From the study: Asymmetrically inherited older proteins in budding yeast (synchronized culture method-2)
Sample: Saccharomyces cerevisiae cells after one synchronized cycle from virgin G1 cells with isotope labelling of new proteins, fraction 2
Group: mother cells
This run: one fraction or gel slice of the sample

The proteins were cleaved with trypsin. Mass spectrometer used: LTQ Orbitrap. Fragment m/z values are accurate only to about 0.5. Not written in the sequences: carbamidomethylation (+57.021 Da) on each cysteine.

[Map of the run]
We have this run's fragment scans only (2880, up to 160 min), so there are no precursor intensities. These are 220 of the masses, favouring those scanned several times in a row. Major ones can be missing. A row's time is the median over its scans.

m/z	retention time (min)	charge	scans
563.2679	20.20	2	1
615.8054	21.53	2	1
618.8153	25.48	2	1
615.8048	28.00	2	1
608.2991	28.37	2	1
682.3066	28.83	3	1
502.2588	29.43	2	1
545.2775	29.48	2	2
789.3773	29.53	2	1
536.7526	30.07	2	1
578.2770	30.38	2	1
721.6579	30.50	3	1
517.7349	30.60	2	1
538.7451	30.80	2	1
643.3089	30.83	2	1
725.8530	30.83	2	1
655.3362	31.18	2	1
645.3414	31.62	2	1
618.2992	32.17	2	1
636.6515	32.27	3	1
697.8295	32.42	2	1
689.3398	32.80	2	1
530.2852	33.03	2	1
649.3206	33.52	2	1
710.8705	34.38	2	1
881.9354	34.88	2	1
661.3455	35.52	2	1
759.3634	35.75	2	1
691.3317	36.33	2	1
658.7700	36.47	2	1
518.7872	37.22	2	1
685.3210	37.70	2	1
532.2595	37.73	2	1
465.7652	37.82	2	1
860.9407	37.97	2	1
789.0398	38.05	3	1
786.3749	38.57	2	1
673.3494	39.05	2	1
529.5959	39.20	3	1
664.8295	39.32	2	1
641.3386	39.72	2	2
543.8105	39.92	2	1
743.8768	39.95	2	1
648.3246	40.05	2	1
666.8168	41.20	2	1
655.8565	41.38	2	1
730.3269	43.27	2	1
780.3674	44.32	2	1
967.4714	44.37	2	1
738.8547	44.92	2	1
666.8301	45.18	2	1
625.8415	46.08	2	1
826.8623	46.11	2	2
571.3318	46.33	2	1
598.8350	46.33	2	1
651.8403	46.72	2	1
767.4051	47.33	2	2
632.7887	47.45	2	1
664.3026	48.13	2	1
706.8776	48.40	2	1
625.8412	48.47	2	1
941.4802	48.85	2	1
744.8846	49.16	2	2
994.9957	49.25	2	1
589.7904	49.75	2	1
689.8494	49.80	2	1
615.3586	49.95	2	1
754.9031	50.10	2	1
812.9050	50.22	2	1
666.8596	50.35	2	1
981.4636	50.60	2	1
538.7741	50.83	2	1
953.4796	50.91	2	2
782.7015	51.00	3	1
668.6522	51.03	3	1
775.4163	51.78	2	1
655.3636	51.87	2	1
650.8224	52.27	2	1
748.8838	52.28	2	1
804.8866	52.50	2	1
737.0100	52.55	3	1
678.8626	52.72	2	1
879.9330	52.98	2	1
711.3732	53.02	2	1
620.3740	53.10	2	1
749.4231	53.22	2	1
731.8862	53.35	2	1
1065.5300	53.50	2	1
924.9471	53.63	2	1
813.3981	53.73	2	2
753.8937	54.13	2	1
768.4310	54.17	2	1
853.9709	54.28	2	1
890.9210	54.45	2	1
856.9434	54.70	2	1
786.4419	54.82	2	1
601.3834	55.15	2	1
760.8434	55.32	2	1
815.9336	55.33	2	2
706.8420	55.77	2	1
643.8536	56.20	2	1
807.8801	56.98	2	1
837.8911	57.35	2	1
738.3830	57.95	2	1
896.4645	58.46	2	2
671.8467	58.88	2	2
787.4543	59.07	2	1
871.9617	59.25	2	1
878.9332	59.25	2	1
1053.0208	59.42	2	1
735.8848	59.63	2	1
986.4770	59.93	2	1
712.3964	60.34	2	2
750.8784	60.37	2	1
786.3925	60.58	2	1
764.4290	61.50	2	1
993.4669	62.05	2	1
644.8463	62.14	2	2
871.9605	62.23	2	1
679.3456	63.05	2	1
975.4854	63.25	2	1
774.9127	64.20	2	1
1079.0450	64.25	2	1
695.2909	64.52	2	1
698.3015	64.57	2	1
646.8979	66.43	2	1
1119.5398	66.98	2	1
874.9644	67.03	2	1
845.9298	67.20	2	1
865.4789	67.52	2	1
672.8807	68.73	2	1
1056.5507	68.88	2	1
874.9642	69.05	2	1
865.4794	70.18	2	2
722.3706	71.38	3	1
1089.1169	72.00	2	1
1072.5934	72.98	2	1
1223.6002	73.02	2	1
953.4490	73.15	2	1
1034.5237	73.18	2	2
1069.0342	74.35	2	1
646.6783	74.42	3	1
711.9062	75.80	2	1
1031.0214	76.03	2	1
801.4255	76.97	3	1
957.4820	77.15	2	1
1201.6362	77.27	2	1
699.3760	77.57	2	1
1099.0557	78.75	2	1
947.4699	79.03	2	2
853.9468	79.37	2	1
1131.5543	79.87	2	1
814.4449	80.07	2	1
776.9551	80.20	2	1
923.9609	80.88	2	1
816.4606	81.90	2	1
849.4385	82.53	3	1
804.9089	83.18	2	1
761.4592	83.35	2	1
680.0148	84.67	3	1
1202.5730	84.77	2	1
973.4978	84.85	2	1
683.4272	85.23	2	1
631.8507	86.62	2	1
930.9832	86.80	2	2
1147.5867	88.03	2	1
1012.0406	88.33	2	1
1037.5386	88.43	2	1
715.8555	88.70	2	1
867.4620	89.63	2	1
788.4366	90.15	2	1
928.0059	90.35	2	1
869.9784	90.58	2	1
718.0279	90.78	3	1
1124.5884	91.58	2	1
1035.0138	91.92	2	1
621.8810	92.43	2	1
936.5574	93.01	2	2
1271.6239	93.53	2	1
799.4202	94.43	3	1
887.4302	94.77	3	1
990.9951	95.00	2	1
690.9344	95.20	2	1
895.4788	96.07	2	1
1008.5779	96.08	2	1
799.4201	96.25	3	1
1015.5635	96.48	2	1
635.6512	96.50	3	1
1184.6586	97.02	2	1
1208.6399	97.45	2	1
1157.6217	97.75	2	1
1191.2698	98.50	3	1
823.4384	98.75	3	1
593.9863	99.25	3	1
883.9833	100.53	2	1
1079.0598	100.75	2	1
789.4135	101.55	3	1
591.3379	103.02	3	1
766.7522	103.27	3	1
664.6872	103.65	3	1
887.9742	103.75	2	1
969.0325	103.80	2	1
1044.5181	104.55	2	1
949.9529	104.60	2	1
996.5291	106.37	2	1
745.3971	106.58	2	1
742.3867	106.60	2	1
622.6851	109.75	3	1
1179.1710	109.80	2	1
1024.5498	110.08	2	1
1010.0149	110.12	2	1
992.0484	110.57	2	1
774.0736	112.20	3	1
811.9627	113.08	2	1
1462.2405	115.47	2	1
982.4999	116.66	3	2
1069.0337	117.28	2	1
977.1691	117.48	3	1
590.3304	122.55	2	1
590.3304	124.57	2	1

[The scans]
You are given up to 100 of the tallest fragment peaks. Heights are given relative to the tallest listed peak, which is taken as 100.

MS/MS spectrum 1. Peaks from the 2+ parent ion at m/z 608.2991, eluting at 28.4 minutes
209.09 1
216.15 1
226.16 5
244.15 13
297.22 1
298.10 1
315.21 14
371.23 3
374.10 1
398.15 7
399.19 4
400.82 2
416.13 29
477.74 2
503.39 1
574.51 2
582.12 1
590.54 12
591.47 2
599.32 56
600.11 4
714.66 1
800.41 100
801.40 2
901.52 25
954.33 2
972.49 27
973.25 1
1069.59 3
Ranking:
#1 NEATPEAEQVK: 99%
Protein: Protein ZEO1 (ZEO1, Q08245)
Peak annotations: y7 (800.41), prec-H2O++ (599.32), b4 (416.13), y9 (972.49), y8 (901.52), b3 (315.21), b2 (244.15), b4-H2O (398.15), b2-H2O (226.16), b10 (1069.59), y7 M+1 (801.40), y4 (503.39)

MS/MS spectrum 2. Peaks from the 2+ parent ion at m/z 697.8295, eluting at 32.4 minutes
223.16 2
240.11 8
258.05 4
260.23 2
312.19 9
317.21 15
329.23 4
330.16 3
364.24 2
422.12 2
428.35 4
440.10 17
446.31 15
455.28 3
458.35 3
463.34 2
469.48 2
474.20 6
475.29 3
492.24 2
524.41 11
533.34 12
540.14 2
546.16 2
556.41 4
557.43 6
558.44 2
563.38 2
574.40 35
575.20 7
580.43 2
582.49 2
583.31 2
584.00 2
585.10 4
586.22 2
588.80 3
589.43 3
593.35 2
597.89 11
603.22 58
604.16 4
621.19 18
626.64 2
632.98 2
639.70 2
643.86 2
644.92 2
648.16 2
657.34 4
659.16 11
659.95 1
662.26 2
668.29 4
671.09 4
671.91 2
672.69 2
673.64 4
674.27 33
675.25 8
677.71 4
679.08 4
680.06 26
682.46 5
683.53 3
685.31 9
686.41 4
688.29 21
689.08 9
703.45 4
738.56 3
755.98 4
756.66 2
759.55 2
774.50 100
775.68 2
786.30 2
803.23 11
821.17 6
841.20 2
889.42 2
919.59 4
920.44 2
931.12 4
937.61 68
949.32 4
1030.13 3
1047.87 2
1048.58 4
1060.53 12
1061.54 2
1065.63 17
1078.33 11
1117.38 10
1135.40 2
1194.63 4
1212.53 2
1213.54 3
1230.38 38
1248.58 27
Ranking:
#1 EAEQYAEQEGIK: 99%
Protein: Eukaryotic translation initiation factor 5B (FUN12, P39730)
Peak annotations: y7 (774.50), y8 (937.61), b5-H2O (603.22), y5 (574.40), b6-H2O (674.27), b11 (1248.58), b5 (621.19), y9 (1065.63), b4-H2O (440.10), y3 (317.21), y4 (446.31), b9-H2O (1060.53), y9++ (533.34), y10++ (597.89), y9-H2O++ (524.41), b7-H2O (803.23), b9 (1078.33), b10-H2O (1117.38), y6-H2O (685.31), b3-H2O (312.19), b6-H2O M+1 (675.25), y5-NH3 (557.43), y6 (703.45), y9-NH3 (1048.58), y5-H2O (556.41), b8 (949.32), y10 (1194.63), y4-H2O (428.35), y8-H2O (919.59), b4 (458.35), b10 (1135.40), y7 M+1 (775.68), y5-NH3 M+1 (558.44)

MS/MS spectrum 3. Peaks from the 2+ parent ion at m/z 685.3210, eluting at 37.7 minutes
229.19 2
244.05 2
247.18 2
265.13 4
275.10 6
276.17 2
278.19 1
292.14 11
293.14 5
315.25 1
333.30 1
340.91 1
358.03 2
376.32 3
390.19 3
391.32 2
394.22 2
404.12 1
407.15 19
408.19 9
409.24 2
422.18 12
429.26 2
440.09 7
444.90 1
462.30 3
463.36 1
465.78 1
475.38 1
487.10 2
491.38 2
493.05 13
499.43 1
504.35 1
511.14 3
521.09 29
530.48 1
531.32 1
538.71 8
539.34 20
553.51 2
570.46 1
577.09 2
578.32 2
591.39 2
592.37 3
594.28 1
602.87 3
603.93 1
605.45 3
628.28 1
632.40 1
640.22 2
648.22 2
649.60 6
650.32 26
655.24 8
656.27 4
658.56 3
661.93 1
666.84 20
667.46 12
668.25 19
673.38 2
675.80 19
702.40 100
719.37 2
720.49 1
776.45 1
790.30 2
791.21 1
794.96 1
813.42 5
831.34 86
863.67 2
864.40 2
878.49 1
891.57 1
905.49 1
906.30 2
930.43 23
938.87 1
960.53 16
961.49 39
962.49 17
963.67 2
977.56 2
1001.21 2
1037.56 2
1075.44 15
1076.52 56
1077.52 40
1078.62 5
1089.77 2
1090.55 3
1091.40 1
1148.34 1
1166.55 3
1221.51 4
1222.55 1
Ranking:
#1 EYFVEPNSAEGK: 99%
Protein: L-2-aminoadipate reductase (LYS2, P07702)
Peak annotations: y7 (702.40), y8 (831.34), y10 (1077.52), b4-H2O (521.09), b5-H2O (650.32), y9 (930.43), b4 or y10++ (539.34), b5 (668.25), y8-H2O++ (407.15), b3-H2O (422.18), b3 (440.09), b2-H2O (275.10), y10 M+1 (1078.62), y8-H2O (813.42), b2 (293.14), a2 (265.13), b10 (1166.55), b9 (1037.56)

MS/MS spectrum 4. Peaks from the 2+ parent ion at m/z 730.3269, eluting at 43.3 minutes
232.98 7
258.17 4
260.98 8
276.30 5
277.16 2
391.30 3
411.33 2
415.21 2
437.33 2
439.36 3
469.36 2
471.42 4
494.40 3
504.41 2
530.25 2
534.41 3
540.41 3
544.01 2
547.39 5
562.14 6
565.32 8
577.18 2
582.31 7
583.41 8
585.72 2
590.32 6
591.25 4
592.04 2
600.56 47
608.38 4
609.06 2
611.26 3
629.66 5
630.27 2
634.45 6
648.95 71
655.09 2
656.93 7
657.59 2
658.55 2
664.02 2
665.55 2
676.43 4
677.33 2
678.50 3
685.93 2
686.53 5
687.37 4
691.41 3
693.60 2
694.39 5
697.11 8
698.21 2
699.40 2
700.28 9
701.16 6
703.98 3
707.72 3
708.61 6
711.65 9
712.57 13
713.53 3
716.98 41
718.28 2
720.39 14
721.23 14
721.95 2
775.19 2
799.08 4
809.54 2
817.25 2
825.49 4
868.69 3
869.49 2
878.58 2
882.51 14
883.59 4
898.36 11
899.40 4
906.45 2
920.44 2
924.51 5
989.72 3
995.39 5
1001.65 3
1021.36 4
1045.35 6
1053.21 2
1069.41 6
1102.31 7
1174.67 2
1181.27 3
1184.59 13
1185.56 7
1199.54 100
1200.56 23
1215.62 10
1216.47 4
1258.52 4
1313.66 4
Ranking:
#1 YPPGFYTGADDEK: 99%
Protein: NADPH-dependent aldose reductase GRE3 (GRE3, P38715)
Peak annotations: y11 (1199.54), y12++ (648.95), y11++ (600.56), y11 M+1 (1200.56), prec-H2O++ (721.23), b11 (1184.59), y8 (898.36), b2 (260.98), b11 M+1 (1185.56), y10 (1102.31), a2 (232.98), y9 (1045.35), b10 (1069.41), b5 (562.14), y2 (276.30), b12 (1313.66), y2-H2O (258.17), y8 M+1 (899.40), y3 (391.30), y5 (577.18)

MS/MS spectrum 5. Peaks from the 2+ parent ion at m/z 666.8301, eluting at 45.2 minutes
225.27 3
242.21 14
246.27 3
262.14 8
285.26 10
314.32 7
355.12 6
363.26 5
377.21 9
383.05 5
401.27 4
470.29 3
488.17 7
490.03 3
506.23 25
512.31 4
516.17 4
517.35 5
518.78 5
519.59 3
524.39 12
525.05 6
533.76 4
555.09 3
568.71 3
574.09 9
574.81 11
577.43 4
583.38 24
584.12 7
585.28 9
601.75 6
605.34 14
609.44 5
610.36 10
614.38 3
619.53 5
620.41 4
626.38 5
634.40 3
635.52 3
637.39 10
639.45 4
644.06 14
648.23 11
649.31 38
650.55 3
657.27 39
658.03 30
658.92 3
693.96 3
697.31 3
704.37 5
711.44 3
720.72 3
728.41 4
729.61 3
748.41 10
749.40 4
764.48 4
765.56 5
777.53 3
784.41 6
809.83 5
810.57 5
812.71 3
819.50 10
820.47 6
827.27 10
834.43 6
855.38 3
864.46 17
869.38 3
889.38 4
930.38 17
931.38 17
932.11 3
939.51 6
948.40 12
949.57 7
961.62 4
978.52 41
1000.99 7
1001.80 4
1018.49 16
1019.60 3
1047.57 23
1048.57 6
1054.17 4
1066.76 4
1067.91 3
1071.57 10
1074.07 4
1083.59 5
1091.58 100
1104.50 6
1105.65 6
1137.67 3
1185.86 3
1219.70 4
Ranking:
#1 LQINCVVEDDK: 99%
Protein: Elongation factor 1-beta (EFB1, P32471)
Peak annotations: y9 (1091.58), y8 (978.52), y4 (506.23), y7 (864.46), b2 (242.21), y5 (605.34), b9 (1071.57), y10++ (610.36), y3 (377.21), y2 (262.14), b8-NH3 (939.51), y6 (704.37), b7-NH3 (810.57), b6 (728.41), y10 (1219.70), b6-NH3 (711.44), b2-NH3 (225.27)

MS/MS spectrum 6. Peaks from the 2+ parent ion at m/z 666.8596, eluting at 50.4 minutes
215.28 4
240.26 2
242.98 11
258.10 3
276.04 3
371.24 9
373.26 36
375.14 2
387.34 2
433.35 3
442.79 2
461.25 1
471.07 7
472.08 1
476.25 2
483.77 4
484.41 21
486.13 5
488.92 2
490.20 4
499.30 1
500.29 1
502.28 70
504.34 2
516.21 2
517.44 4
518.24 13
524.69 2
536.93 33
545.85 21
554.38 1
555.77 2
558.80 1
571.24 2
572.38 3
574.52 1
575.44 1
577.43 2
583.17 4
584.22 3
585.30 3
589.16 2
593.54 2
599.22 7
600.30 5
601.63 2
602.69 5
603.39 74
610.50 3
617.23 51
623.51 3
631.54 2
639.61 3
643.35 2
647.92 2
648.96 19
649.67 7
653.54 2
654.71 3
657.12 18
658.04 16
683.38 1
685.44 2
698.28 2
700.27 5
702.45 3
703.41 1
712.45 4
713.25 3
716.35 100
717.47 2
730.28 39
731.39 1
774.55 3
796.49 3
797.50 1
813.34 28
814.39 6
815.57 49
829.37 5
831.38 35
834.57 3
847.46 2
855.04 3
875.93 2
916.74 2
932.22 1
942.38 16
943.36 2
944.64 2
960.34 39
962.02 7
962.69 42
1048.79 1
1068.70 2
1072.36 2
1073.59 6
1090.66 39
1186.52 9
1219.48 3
Ranking:
#1 IEQFVITEPEK: 99%
Protein: Serine--tRNA ligase, cytoplasmic (SES1, P07284)
Peak annotations: y6 (716.35), y5 (603.39), y4 (502.28), b5 (617.23), y7 (815.57), y8 (962.69), y9 (1090.66), b6 (730.28), b8 (960.34), y3 (373.26), b7 (831.38), y9-H2O++ (536.93), b7-H2O (813.34), y9++ (545.85), y4-H2O (484.41), b8-H2O (942.38), b4 (518.24), b2 (242.98), b3 (371.24), b10 (1186.52), b5-H2O (599.22), y9-NH3 (1073.59), b6-H2O (712.45), a4 (490.20), y5-H2O (585.30), y2 (276.04), y2-H2O (258.10), y10 (1219.48), y6-H2O (698.28), y6 M+1 (717.47), b6 M+1 (731.39)

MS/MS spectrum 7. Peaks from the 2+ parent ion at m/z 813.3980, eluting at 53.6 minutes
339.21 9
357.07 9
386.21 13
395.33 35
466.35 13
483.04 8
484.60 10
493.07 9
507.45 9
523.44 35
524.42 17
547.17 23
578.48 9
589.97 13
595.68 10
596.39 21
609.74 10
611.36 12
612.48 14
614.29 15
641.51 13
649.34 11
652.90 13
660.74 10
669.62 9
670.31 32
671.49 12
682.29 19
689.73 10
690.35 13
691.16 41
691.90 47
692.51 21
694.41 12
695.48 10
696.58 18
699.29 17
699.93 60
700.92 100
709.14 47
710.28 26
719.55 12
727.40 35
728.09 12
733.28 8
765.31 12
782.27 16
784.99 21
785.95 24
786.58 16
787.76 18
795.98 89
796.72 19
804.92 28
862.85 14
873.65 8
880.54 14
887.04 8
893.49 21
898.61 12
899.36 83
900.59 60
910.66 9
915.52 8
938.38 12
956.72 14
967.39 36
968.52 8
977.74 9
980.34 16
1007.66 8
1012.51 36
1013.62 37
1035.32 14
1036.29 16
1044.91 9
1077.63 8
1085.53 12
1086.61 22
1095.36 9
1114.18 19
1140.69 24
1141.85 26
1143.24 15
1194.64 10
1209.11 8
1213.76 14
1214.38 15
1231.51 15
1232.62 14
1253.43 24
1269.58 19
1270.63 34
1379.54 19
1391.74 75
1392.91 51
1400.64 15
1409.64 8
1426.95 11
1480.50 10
Ranking:
#1 EVQEQINDFGAFTK: 99%
Protein: Nucleolar protein 56 (NOP56, Q12460)
Peak annotations: y8 (899.36), y9 (1012.51), b6 (727.40), y3 (395.33), y5 (523.44), y6 (670.31), y10 (1140.69), b5-H2O (596.39), y11 (1269.58), a6 or y12++ (699.29), b5 (614.29), b11 (1231.51), b11 M+1 (1232.62), y4 (466.35), b8-H2O (938.38), y6 M+1 (671.49), b9-H2O (1085.53), b3-H2O (339.21), b3 (357.07)

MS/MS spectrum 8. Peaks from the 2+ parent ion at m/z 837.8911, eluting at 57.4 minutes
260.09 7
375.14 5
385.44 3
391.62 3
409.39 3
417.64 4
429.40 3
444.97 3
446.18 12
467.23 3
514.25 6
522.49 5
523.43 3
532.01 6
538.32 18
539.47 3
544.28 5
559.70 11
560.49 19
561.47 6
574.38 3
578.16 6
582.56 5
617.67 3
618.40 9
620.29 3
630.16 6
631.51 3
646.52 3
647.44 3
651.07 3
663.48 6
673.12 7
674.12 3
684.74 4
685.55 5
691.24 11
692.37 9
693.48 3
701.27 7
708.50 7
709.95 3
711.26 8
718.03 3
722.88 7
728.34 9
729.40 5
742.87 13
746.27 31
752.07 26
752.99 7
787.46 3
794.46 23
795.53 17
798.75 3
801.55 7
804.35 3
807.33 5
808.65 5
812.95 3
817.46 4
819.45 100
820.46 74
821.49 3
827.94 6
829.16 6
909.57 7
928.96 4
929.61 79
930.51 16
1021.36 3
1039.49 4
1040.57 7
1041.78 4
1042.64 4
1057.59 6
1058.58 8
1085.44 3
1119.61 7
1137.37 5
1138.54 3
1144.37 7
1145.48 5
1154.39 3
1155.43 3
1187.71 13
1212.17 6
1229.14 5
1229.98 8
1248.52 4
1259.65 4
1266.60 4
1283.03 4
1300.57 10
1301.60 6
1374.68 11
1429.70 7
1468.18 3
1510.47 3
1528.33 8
Ranking:
#1 TAQDDSQPFFEYVK: 99%
Protein: NADPH-dependent alpha-keto amide reductase (YDL124W, Q07551)
Peak annotations: y7 (929.61), b7 (746.27), y12++ (752.07), y4 (538.32), y7 M+1 (930.51), y12-H2O++ (742.87), y11 (1374.68), b7-H2O (728.34), b6 (618.40), b12 (1429.70), b10-H2O (1119.61), y8-NH3 (1040.57), y8 (1057.59), b5-NH3 (514.25), y5 (685.55), b11-H2O (1248.52), y10 (1259.65), b11 (1266.60), y8-H2O (1039.49), y3 (409.39), y4 M+1 (539.47)

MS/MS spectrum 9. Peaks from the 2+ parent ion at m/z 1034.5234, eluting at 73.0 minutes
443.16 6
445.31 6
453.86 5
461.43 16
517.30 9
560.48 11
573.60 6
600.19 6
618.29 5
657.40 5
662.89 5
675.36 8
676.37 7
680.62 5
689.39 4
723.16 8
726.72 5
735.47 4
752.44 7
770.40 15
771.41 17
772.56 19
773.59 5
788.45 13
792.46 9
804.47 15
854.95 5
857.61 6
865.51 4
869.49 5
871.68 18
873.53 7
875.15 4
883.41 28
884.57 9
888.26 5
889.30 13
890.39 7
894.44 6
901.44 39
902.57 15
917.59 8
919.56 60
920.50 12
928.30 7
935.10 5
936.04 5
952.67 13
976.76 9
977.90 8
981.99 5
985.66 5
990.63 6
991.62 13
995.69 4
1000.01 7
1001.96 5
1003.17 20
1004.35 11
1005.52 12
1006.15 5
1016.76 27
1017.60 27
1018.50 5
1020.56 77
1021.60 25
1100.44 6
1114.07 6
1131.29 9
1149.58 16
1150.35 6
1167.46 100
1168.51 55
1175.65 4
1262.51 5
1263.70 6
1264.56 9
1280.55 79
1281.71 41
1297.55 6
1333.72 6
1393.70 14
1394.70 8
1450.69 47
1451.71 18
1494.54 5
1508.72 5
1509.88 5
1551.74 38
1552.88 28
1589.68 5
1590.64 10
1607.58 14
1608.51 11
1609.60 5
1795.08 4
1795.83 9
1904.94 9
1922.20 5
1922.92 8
Ranking:
#1 LCSGVTGLLFTDEDVNTVK: 99%
Protein: Ribosome assembly factor MRT4 (MRT4, P33201)
Peak annotations: y10 (1167.46), y11 (1280.55), y9 (1020.56), y8 (919.56), y10 M+1 (1168.51), y13 (1450.69), y11 M+1 (1281.71), b9 (901.44), y14 (1551.74), b9-H2O (883.41), y14 M+1 (1552.88), y9 M+1 (1021.60), y13 M+1 (1451.71), b11 (1149.58), y4 (461.43), b9 M+1 (902.57), y7 (804.47), b8-H2O (770.40), b15 (1607.58), y12 or b13 (1393.70), b8 (788.45), y8 M+1 (920.50), b15 M+1 (1608.51), y5 (560.48), b12 (1264.56), b9-H2O M+1 (884.57), b18-NH3 (1904.94), b5 (517.30), a9 (873.53), y11-NH3 (1263.70), b6-H2O (600.19), y4-H2O (443.16), b6 (618.29), b14 (1508.72), y11-H2O (1262.51), b15-H2O (1589.68), b14 M+1 (1509.88)

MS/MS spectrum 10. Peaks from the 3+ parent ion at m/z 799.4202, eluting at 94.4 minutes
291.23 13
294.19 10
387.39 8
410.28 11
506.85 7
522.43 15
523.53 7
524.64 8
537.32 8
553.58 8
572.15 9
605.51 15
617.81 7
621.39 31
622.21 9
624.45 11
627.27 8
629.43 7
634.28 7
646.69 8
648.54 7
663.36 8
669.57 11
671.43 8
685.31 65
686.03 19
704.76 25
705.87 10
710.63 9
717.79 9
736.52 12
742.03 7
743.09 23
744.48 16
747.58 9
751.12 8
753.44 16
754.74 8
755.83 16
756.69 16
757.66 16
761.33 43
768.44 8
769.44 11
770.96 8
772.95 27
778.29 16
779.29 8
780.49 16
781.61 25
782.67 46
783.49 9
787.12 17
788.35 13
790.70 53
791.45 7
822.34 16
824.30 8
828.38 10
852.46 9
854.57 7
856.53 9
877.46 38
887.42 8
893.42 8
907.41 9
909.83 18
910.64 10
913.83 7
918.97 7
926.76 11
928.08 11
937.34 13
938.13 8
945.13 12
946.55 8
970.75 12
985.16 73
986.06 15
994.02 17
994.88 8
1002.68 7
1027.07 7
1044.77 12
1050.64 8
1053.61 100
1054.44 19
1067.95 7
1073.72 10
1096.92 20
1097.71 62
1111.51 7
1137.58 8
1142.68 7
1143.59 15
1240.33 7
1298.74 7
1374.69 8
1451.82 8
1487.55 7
Ranking:
#1 TPVGACATSVESVDIGVETILSGK(+6.02): 90%
Protein: Fatty acid synthase subunit alpha (FAS2, P19097)
Peak annotations: b20-H2O++ (985.16), b13-H2O++ (621.39), b16++ (772.95), b20++ (994.02), b17++ (822.34), y7 (753.44), b15++ (744.48), b19++ (937.34), y4 (410.28), y6 (624.45), y8 (852.46), b18++ (887.42), b14 (1374.69), y11 (1137.58), b15 (1487.55)

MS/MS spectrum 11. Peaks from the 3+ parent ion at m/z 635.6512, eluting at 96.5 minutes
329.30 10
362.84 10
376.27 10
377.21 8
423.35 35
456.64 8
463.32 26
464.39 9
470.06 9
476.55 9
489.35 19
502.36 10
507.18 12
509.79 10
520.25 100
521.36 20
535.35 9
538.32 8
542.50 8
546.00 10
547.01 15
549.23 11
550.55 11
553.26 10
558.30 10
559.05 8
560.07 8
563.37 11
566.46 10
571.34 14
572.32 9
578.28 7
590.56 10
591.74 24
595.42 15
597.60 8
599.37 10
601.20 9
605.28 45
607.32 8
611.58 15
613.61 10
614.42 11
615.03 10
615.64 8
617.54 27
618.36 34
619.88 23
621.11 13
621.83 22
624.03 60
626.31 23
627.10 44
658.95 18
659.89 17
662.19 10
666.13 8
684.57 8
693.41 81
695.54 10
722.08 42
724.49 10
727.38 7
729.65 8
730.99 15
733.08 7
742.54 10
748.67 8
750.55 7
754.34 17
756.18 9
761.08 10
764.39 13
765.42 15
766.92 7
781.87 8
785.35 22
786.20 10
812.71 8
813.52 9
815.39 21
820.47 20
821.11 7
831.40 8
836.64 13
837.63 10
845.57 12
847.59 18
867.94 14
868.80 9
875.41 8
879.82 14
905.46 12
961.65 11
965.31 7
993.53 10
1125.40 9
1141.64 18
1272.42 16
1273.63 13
Ranking:
#1 TNIVNLVEEEMLGSNDK: 99%
Protein: eIF-2-alpha kinase activator GCN1 (GCN1, P33892)
Peak annotations: y5 (520.25), b12++ (693.41), b13++ (722.08), y4 (463.32), y5 M+1 (521.36), b10 (1141.64), b7 (754.34), b14++ (765.42), b10++ (571.34), y7 (764.39), y15++ (845.57), y3 (376.27), b3 (329.30), y4 M+1 (464.39), b12-H2O++ (684.57), y8-H2O (875.41)

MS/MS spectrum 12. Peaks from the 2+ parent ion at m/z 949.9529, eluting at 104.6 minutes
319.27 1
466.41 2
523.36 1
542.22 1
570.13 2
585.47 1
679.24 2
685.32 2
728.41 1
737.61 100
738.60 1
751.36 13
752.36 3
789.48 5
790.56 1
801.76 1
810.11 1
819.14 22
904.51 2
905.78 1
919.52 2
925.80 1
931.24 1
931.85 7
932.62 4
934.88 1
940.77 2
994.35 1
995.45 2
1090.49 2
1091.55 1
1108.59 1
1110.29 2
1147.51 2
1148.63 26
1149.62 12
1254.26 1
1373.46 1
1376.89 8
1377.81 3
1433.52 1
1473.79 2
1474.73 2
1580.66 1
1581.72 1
Ranking:
#1 FDYPPMPFDGFLFGSR(+6.02): 90%
Protein: Fatty acid synthase subunit beta (FAS1, P07149)
Peak annotations: y13++ (737.61), y10 (1148.63), y14++ (819.14), b6 (751.36), y10 M+1 (1149.62), y12 (1376.89), y7 (789.48), b6 M+1 (752.36), y12 M+1 (1377.81), y13 (1473.79), b8 (995.45), y13 M+1 (1474.73), y7 M+1 (790.56)

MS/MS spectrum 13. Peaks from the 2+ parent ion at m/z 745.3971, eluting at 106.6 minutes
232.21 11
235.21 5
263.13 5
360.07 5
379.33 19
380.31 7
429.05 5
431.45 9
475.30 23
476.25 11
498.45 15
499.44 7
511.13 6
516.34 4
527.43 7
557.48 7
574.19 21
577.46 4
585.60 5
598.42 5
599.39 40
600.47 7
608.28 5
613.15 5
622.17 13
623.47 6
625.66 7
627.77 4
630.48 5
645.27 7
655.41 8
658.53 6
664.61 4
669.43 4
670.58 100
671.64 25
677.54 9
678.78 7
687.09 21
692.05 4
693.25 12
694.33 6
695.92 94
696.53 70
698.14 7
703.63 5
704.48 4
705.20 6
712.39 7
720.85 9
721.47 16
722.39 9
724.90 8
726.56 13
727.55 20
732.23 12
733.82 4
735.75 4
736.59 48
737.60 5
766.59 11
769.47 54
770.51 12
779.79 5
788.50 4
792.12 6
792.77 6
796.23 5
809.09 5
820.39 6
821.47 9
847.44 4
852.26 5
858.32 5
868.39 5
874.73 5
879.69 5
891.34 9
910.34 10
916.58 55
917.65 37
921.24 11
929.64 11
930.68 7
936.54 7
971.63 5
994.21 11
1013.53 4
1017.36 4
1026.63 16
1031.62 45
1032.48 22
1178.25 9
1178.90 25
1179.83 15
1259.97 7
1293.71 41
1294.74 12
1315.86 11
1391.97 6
Ranking:
#1 VPDFDFVATLFGR(+6.02): 99%
Protein: Tricalbin-1 (TCB1, Q12466)
Peak annotations: y6 (670.58), y12++ (695.92), y8 (916.58), y7 (769.47), prec-H2O++ (736.59), y9 (1031.62), y11 (1293.71), y5 (599.39), y8 M+1 (917.65), y6 M+1 (671.64), y10 (1178.90), y9 M+1 (1032.48), b5 (574.19), y12-H2O++ (687.09), b6 (721.47), y4 (498.45), y10 M+1 (1179.83), y11 M+1 (1294.74), y7 M+1 (770.51), b8 (891.34), b6 M+1 (722.39), y5 M+1 (600.47), y4 M+1 (499.44), b7 (820.39), y9-H2O (1013.53), y9++ (516.34)

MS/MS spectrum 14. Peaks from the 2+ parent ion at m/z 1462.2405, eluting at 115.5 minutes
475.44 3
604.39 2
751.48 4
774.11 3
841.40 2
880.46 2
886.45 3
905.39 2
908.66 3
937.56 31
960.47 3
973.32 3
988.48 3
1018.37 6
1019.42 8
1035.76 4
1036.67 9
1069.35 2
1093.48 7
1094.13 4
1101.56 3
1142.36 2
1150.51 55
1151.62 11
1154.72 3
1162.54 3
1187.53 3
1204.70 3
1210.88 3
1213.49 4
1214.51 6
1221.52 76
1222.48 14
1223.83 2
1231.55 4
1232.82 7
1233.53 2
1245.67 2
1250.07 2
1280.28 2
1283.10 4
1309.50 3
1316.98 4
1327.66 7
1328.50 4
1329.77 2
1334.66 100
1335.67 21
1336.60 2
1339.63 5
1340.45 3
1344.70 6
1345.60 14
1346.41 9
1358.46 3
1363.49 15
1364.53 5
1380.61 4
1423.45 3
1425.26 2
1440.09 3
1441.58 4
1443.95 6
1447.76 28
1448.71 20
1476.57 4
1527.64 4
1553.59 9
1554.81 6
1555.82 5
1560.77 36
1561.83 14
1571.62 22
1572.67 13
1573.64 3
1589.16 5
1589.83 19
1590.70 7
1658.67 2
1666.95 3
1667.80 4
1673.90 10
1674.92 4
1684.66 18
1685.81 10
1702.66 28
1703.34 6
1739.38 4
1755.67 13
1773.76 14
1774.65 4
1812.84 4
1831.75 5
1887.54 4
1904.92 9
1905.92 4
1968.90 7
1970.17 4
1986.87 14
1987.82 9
Ranking:
#1 NMITGTSQADCAILIIAGGVGEFEAGISK: 99%
Protein: Elongation factor 1-alpha (TEF1, P02994)
Peak annotations: y14 (1334.66), y13 (1221.52), y12 (1150.51), y16 (1560.77), y9 (937.56), b16 (1702.66), y15 (1447.76), b15-H2O (1571.62), y14 M+1 (1335.67), y15 M+1 (1448.71), b15 (1589.83), b16-H2O (1684.66), b13 (1363.49), y16 M+1 (1561.83), b13-H2O (1345.60), b17 (1773.76), b20 (1986.87), b17-H2O (1755.67), y12 M+1 (1151.62), b16-H2O M+1 (1685.81), y17 (1673.90), y19 (1904.92), b20 M+1 (1987.82), y11 (1093.48), b15 M+1 (1590.70), b20-H2O (1968.90), y10-H2O (1018.37), y27++ (1339.63), b13 M+1 (1364.53), b14 (1476.57), b18-H2O (1812.84), y17 M+1 (1674.92), b17 M+1 (1774.65), y26++ (1283.10), y19 M+1 (1905.92), b9-H2O (886.45), y8 (880.46), y6 (604.39), b12-NH3 (1233.53)

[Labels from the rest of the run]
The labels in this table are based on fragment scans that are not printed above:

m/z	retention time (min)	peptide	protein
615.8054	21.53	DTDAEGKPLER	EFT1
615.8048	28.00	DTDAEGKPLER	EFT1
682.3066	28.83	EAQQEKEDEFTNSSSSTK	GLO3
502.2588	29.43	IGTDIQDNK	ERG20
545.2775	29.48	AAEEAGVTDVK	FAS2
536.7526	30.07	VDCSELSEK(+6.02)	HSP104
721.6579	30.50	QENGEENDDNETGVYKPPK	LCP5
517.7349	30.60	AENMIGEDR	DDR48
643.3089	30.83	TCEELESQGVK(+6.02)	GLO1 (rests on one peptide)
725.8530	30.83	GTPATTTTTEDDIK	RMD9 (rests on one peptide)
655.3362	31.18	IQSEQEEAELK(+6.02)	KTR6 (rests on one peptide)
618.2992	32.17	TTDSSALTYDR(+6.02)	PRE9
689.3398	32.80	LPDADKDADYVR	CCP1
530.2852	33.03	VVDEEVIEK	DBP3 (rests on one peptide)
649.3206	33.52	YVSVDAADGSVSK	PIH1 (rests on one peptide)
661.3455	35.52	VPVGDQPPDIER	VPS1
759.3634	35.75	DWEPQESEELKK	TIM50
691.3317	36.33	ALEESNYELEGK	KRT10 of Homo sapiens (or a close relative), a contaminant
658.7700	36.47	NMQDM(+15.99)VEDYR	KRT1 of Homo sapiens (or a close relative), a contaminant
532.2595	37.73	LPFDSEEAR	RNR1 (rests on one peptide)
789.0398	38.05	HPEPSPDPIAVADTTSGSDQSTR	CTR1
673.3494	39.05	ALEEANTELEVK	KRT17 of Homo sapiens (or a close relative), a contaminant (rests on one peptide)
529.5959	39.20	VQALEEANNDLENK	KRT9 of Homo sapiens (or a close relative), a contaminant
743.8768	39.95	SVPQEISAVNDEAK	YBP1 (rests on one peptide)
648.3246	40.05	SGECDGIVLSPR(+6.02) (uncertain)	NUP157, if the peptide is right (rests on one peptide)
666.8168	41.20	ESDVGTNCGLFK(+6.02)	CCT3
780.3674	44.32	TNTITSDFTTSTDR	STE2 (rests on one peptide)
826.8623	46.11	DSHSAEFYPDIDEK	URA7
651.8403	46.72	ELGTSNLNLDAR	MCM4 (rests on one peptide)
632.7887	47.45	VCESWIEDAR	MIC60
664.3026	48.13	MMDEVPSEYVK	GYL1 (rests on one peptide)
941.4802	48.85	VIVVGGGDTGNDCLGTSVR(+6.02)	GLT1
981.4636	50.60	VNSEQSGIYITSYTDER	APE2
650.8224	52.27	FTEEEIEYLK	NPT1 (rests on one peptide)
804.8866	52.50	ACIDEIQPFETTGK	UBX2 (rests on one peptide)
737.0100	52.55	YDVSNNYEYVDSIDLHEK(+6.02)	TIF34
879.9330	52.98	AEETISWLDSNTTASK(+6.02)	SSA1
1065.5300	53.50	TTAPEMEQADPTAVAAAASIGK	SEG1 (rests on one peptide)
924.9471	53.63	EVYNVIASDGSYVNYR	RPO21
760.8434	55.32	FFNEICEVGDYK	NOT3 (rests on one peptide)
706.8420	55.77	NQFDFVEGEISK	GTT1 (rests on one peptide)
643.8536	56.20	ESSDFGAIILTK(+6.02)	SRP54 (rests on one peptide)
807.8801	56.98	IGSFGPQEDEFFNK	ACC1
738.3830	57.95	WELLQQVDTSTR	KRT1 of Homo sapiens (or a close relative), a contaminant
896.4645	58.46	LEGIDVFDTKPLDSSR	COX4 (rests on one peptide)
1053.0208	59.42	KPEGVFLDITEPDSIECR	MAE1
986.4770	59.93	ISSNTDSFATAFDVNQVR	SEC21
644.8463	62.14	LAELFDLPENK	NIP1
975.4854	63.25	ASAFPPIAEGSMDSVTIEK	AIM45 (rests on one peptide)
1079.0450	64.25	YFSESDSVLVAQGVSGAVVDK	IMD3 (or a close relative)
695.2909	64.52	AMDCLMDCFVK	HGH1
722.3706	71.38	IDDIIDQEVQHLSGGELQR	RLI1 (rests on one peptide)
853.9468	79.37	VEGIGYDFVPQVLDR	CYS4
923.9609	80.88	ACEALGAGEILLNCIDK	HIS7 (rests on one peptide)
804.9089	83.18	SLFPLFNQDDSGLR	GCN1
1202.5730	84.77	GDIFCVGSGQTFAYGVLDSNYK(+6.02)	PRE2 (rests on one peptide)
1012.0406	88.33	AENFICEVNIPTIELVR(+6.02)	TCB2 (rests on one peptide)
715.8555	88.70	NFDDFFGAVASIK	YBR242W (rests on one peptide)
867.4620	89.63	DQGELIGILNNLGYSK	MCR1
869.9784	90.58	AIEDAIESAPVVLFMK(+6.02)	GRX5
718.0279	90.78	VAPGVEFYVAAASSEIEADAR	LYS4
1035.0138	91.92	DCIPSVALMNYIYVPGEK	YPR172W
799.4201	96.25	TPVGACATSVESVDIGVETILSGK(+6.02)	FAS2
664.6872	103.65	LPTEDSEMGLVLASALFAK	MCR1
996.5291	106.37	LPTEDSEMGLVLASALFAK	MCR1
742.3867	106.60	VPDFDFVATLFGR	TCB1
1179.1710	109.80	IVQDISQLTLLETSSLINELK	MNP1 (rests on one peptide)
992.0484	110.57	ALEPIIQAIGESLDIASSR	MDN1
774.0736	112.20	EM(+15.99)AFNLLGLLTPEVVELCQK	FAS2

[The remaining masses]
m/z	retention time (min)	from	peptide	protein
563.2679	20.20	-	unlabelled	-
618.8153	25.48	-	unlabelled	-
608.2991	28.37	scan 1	NEATPEAEQVK	ZEO1
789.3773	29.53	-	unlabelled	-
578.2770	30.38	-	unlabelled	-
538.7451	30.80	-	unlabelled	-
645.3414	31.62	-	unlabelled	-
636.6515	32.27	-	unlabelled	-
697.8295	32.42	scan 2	EAEQYAEQEGIK	FUN12
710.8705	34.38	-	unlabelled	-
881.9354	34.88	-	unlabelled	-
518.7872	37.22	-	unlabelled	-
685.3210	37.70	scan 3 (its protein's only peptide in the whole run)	EYFVEPNSAEGK	LYS2 (rests on one peptide)
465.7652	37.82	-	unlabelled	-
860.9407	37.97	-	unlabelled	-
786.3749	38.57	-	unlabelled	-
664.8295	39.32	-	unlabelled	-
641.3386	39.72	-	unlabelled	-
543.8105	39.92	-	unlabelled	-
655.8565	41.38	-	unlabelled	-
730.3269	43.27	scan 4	YPPGFYTGADDEK	GRE3
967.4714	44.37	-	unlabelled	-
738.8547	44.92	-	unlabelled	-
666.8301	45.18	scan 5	LQINCVVEDDK	EFB1
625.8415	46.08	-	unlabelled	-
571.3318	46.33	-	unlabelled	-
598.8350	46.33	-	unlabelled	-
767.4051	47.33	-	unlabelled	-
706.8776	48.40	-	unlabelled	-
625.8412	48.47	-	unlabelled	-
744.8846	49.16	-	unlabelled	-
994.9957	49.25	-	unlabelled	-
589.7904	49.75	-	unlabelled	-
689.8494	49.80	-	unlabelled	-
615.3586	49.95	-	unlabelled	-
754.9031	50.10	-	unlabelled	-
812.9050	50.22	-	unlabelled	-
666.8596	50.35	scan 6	IEQFVITEPEK	SES1
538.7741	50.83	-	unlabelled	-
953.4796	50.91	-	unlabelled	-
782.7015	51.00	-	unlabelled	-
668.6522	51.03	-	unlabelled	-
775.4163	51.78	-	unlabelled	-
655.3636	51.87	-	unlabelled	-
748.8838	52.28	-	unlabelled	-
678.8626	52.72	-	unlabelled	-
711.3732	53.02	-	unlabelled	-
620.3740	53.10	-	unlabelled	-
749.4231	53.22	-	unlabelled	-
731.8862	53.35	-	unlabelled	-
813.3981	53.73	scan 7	EVQEQINDFGAFTK	NOP56
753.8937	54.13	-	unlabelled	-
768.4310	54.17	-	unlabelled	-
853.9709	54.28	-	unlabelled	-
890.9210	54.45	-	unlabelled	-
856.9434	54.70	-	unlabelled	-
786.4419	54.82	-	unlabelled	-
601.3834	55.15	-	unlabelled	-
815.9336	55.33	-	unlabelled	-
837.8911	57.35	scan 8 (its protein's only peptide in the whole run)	TAQDDSQPFFEYVK	YDL124W (rests on one peptide)
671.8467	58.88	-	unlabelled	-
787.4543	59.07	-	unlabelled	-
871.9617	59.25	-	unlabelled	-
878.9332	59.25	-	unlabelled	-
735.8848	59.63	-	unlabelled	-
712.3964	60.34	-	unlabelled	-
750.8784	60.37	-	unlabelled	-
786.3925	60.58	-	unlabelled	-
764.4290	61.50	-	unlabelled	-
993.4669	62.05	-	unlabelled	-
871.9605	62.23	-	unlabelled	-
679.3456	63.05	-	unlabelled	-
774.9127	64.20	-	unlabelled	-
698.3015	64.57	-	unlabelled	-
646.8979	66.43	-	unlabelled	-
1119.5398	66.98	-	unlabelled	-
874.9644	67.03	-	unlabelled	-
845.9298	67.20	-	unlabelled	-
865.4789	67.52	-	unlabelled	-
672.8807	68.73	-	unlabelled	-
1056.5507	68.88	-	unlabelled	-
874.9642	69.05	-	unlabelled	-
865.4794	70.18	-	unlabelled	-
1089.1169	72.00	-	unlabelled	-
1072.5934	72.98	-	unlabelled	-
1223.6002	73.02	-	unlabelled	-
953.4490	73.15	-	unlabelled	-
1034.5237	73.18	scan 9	LCSGVTGLLFTDEDVNTVK	MRT4
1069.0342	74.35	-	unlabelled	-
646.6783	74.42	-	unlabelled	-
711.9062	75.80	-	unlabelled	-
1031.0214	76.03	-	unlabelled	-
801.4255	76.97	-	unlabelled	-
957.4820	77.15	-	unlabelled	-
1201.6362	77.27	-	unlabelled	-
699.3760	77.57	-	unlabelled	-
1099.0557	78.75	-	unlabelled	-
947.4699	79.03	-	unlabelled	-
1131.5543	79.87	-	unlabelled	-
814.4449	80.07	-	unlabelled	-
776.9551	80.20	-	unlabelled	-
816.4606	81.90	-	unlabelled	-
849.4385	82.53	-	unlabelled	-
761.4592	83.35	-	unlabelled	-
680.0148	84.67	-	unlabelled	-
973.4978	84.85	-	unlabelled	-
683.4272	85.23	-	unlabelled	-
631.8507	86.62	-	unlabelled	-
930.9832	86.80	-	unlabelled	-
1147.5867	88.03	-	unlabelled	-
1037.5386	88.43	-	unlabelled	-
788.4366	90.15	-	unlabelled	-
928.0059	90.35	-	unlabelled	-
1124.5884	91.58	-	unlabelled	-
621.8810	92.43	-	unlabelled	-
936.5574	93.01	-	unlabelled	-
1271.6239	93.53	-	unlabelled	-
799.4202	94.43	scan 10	TPVGACATSVESVDIGVETILSGK(+6.02)	FAS2
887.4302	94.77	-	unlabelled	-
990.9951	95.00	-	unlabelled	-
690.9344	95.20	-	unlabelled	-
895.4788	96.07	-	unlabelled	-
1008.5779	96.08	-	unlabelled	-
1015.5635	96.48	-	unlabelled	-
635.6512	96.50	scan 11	TNIVNLVEEEMLGSNDK	GCN1
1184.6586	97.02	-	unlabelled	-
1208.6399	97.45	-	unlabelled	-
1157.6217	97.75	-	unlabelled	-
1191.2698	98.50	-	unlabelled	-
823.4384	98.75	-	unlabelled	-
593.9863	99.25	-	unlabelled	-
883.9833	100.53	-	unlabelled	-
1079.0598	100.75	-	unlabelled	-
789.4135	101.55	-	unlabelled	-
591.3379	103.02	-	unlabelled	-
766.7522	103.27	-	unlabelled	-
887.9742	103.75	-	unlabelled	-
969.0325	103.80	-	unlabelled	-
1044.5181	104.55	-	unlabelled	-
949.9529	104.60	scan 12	FDYPPMPFDGFLFGSR(+6.02)	FAS1
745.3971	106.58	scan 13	VPDFDFVATLFGR(+6.02)	TCB1
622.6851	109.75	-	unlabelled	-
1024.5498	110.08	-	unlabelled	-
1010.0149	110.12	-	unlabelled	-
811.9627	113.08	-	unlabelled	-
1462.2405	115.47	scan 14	NMITGTSQADCAILIIAGGVGEFEAGISK	TEF1
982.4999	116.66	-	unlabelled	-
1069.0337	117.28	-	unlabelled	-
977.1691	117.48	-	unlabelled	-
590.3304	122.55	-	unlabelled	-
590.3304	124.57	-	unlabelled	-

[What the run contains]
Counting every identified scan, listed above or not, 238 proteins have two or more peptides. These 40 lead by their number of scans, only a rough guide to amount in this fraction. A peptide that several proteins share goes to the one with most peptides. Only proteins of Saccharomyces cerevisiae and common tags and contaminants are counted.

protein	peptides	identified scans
Pyruvate kinase 1 (CDC19, P00549)	5	42
Glyceraldehyde-3-phosphate dehydrogenase 1 (TDH1, P00360)	3	33
Pyruvate decarboxylase isozyme 1 (PDC1, P06169)	4	29
Heat shock protein SSA1 (SSA1, P10591)	8	26
Elongation factor 3A (YEF3, P16521)	10	18
Plasma membrane ATPase 1 (PMA1, P05030)	5	18
Ribosome-associated molecular chaperone SSB2 (SSB2, P40150) (or a close relative)	5	16
Fatty acid synthase subunit alpha (FAS2, P19097)	8	15
Keratin, type II cytoskeletal 1 (KRT1, P04264, Homo sapiens), a common contaminant	5	15
Large ribosomal subunit protein uL4A (RPL4A, P10664) (or a close relative)	2	15
Peroxiredoxin AHP1 (AHP1, P38013)	3	13
Small ribosomal subunit protein eS7A (RPS7A, P26786)	2	12
Heat shock protein homolog SSE1 (SSE1, P32589)	6	11
Elongation factor 2 (EFT1, P32324)	6	10
ATP-dependent molecular chaperone HSC82 (HSC82, P15108) (or a close relative)	6	10
Large ribosomal subunit protein uL3 (RPL3, P14126)	3	10
Fructose-bisphosphate aldolase (FBA1, P14540)	2	10
eIF-2-alpha kinase activator GCN1 (GCN1, P33892)	8	9
Keratin, type I cytoskeletal 9 (KRT9, P35527, Homo sapiens), a common contaminant	6	9
Serine--tRNA ligase, cytoplasmic (SES1, P07284)	6	8
Cell division control protein 48 (CDC48, P25694)	2	8
Heat shock protein 104 (HSP104, P31539)	5	7
Putative proline--tRNA ligase YHR020W (YHR020W, P38708)	4	7
Ubiquitin-activating enzyme E1 1 (UBA1, P22515)	4	7
Fatty acid synthase subunit beta (FAS1, P07149)	4	7
Magnesium-activated aldehyde dehydrogenase, cytosolic (ALD6, P54115)	2	7
Acetyl-CoA carboxylase (ACC1, Q00955)	5	6
Glutamine--tRNA ligase (GLN4, P13188)	5	6
ATP-dependent 6-phosphofructokinase subunit beta (PFK2, P16862)	5	6
Dihydrolipoyl dehydrogenase, mitochondrial (LPD1, P09624)	5	6
5-methyltetrahydropteroyltriglutamate--homocysteine methyltransferase (MET6, P05694)	4	6
Ribonucleoside-diphosphate reductase small chain 1 (RNR2, P09938)	4	6
Eukaryotic translation initiation factor 4B (TIF3, P34167)	3	6
Small ribosomal subunit protein uS19 (RPS15, Q01855)	2	6
Glutamate synthase [NADH] (GLT1, Q12680)	5	5
Valine--tRNA ligase, mitochondrial (VAS1, P07806)	5	5
Multifunctional protein URA2 (URA2, P07259)	5	5
V-type proton ATPase catalytic subunit A (VMA1, P17255)	5	5
Malate synthase 1 (MLS1, P30952)	4	5
Sphingolipid long chain base-responsive protein PIL1 (PIL1, P53252)	4	5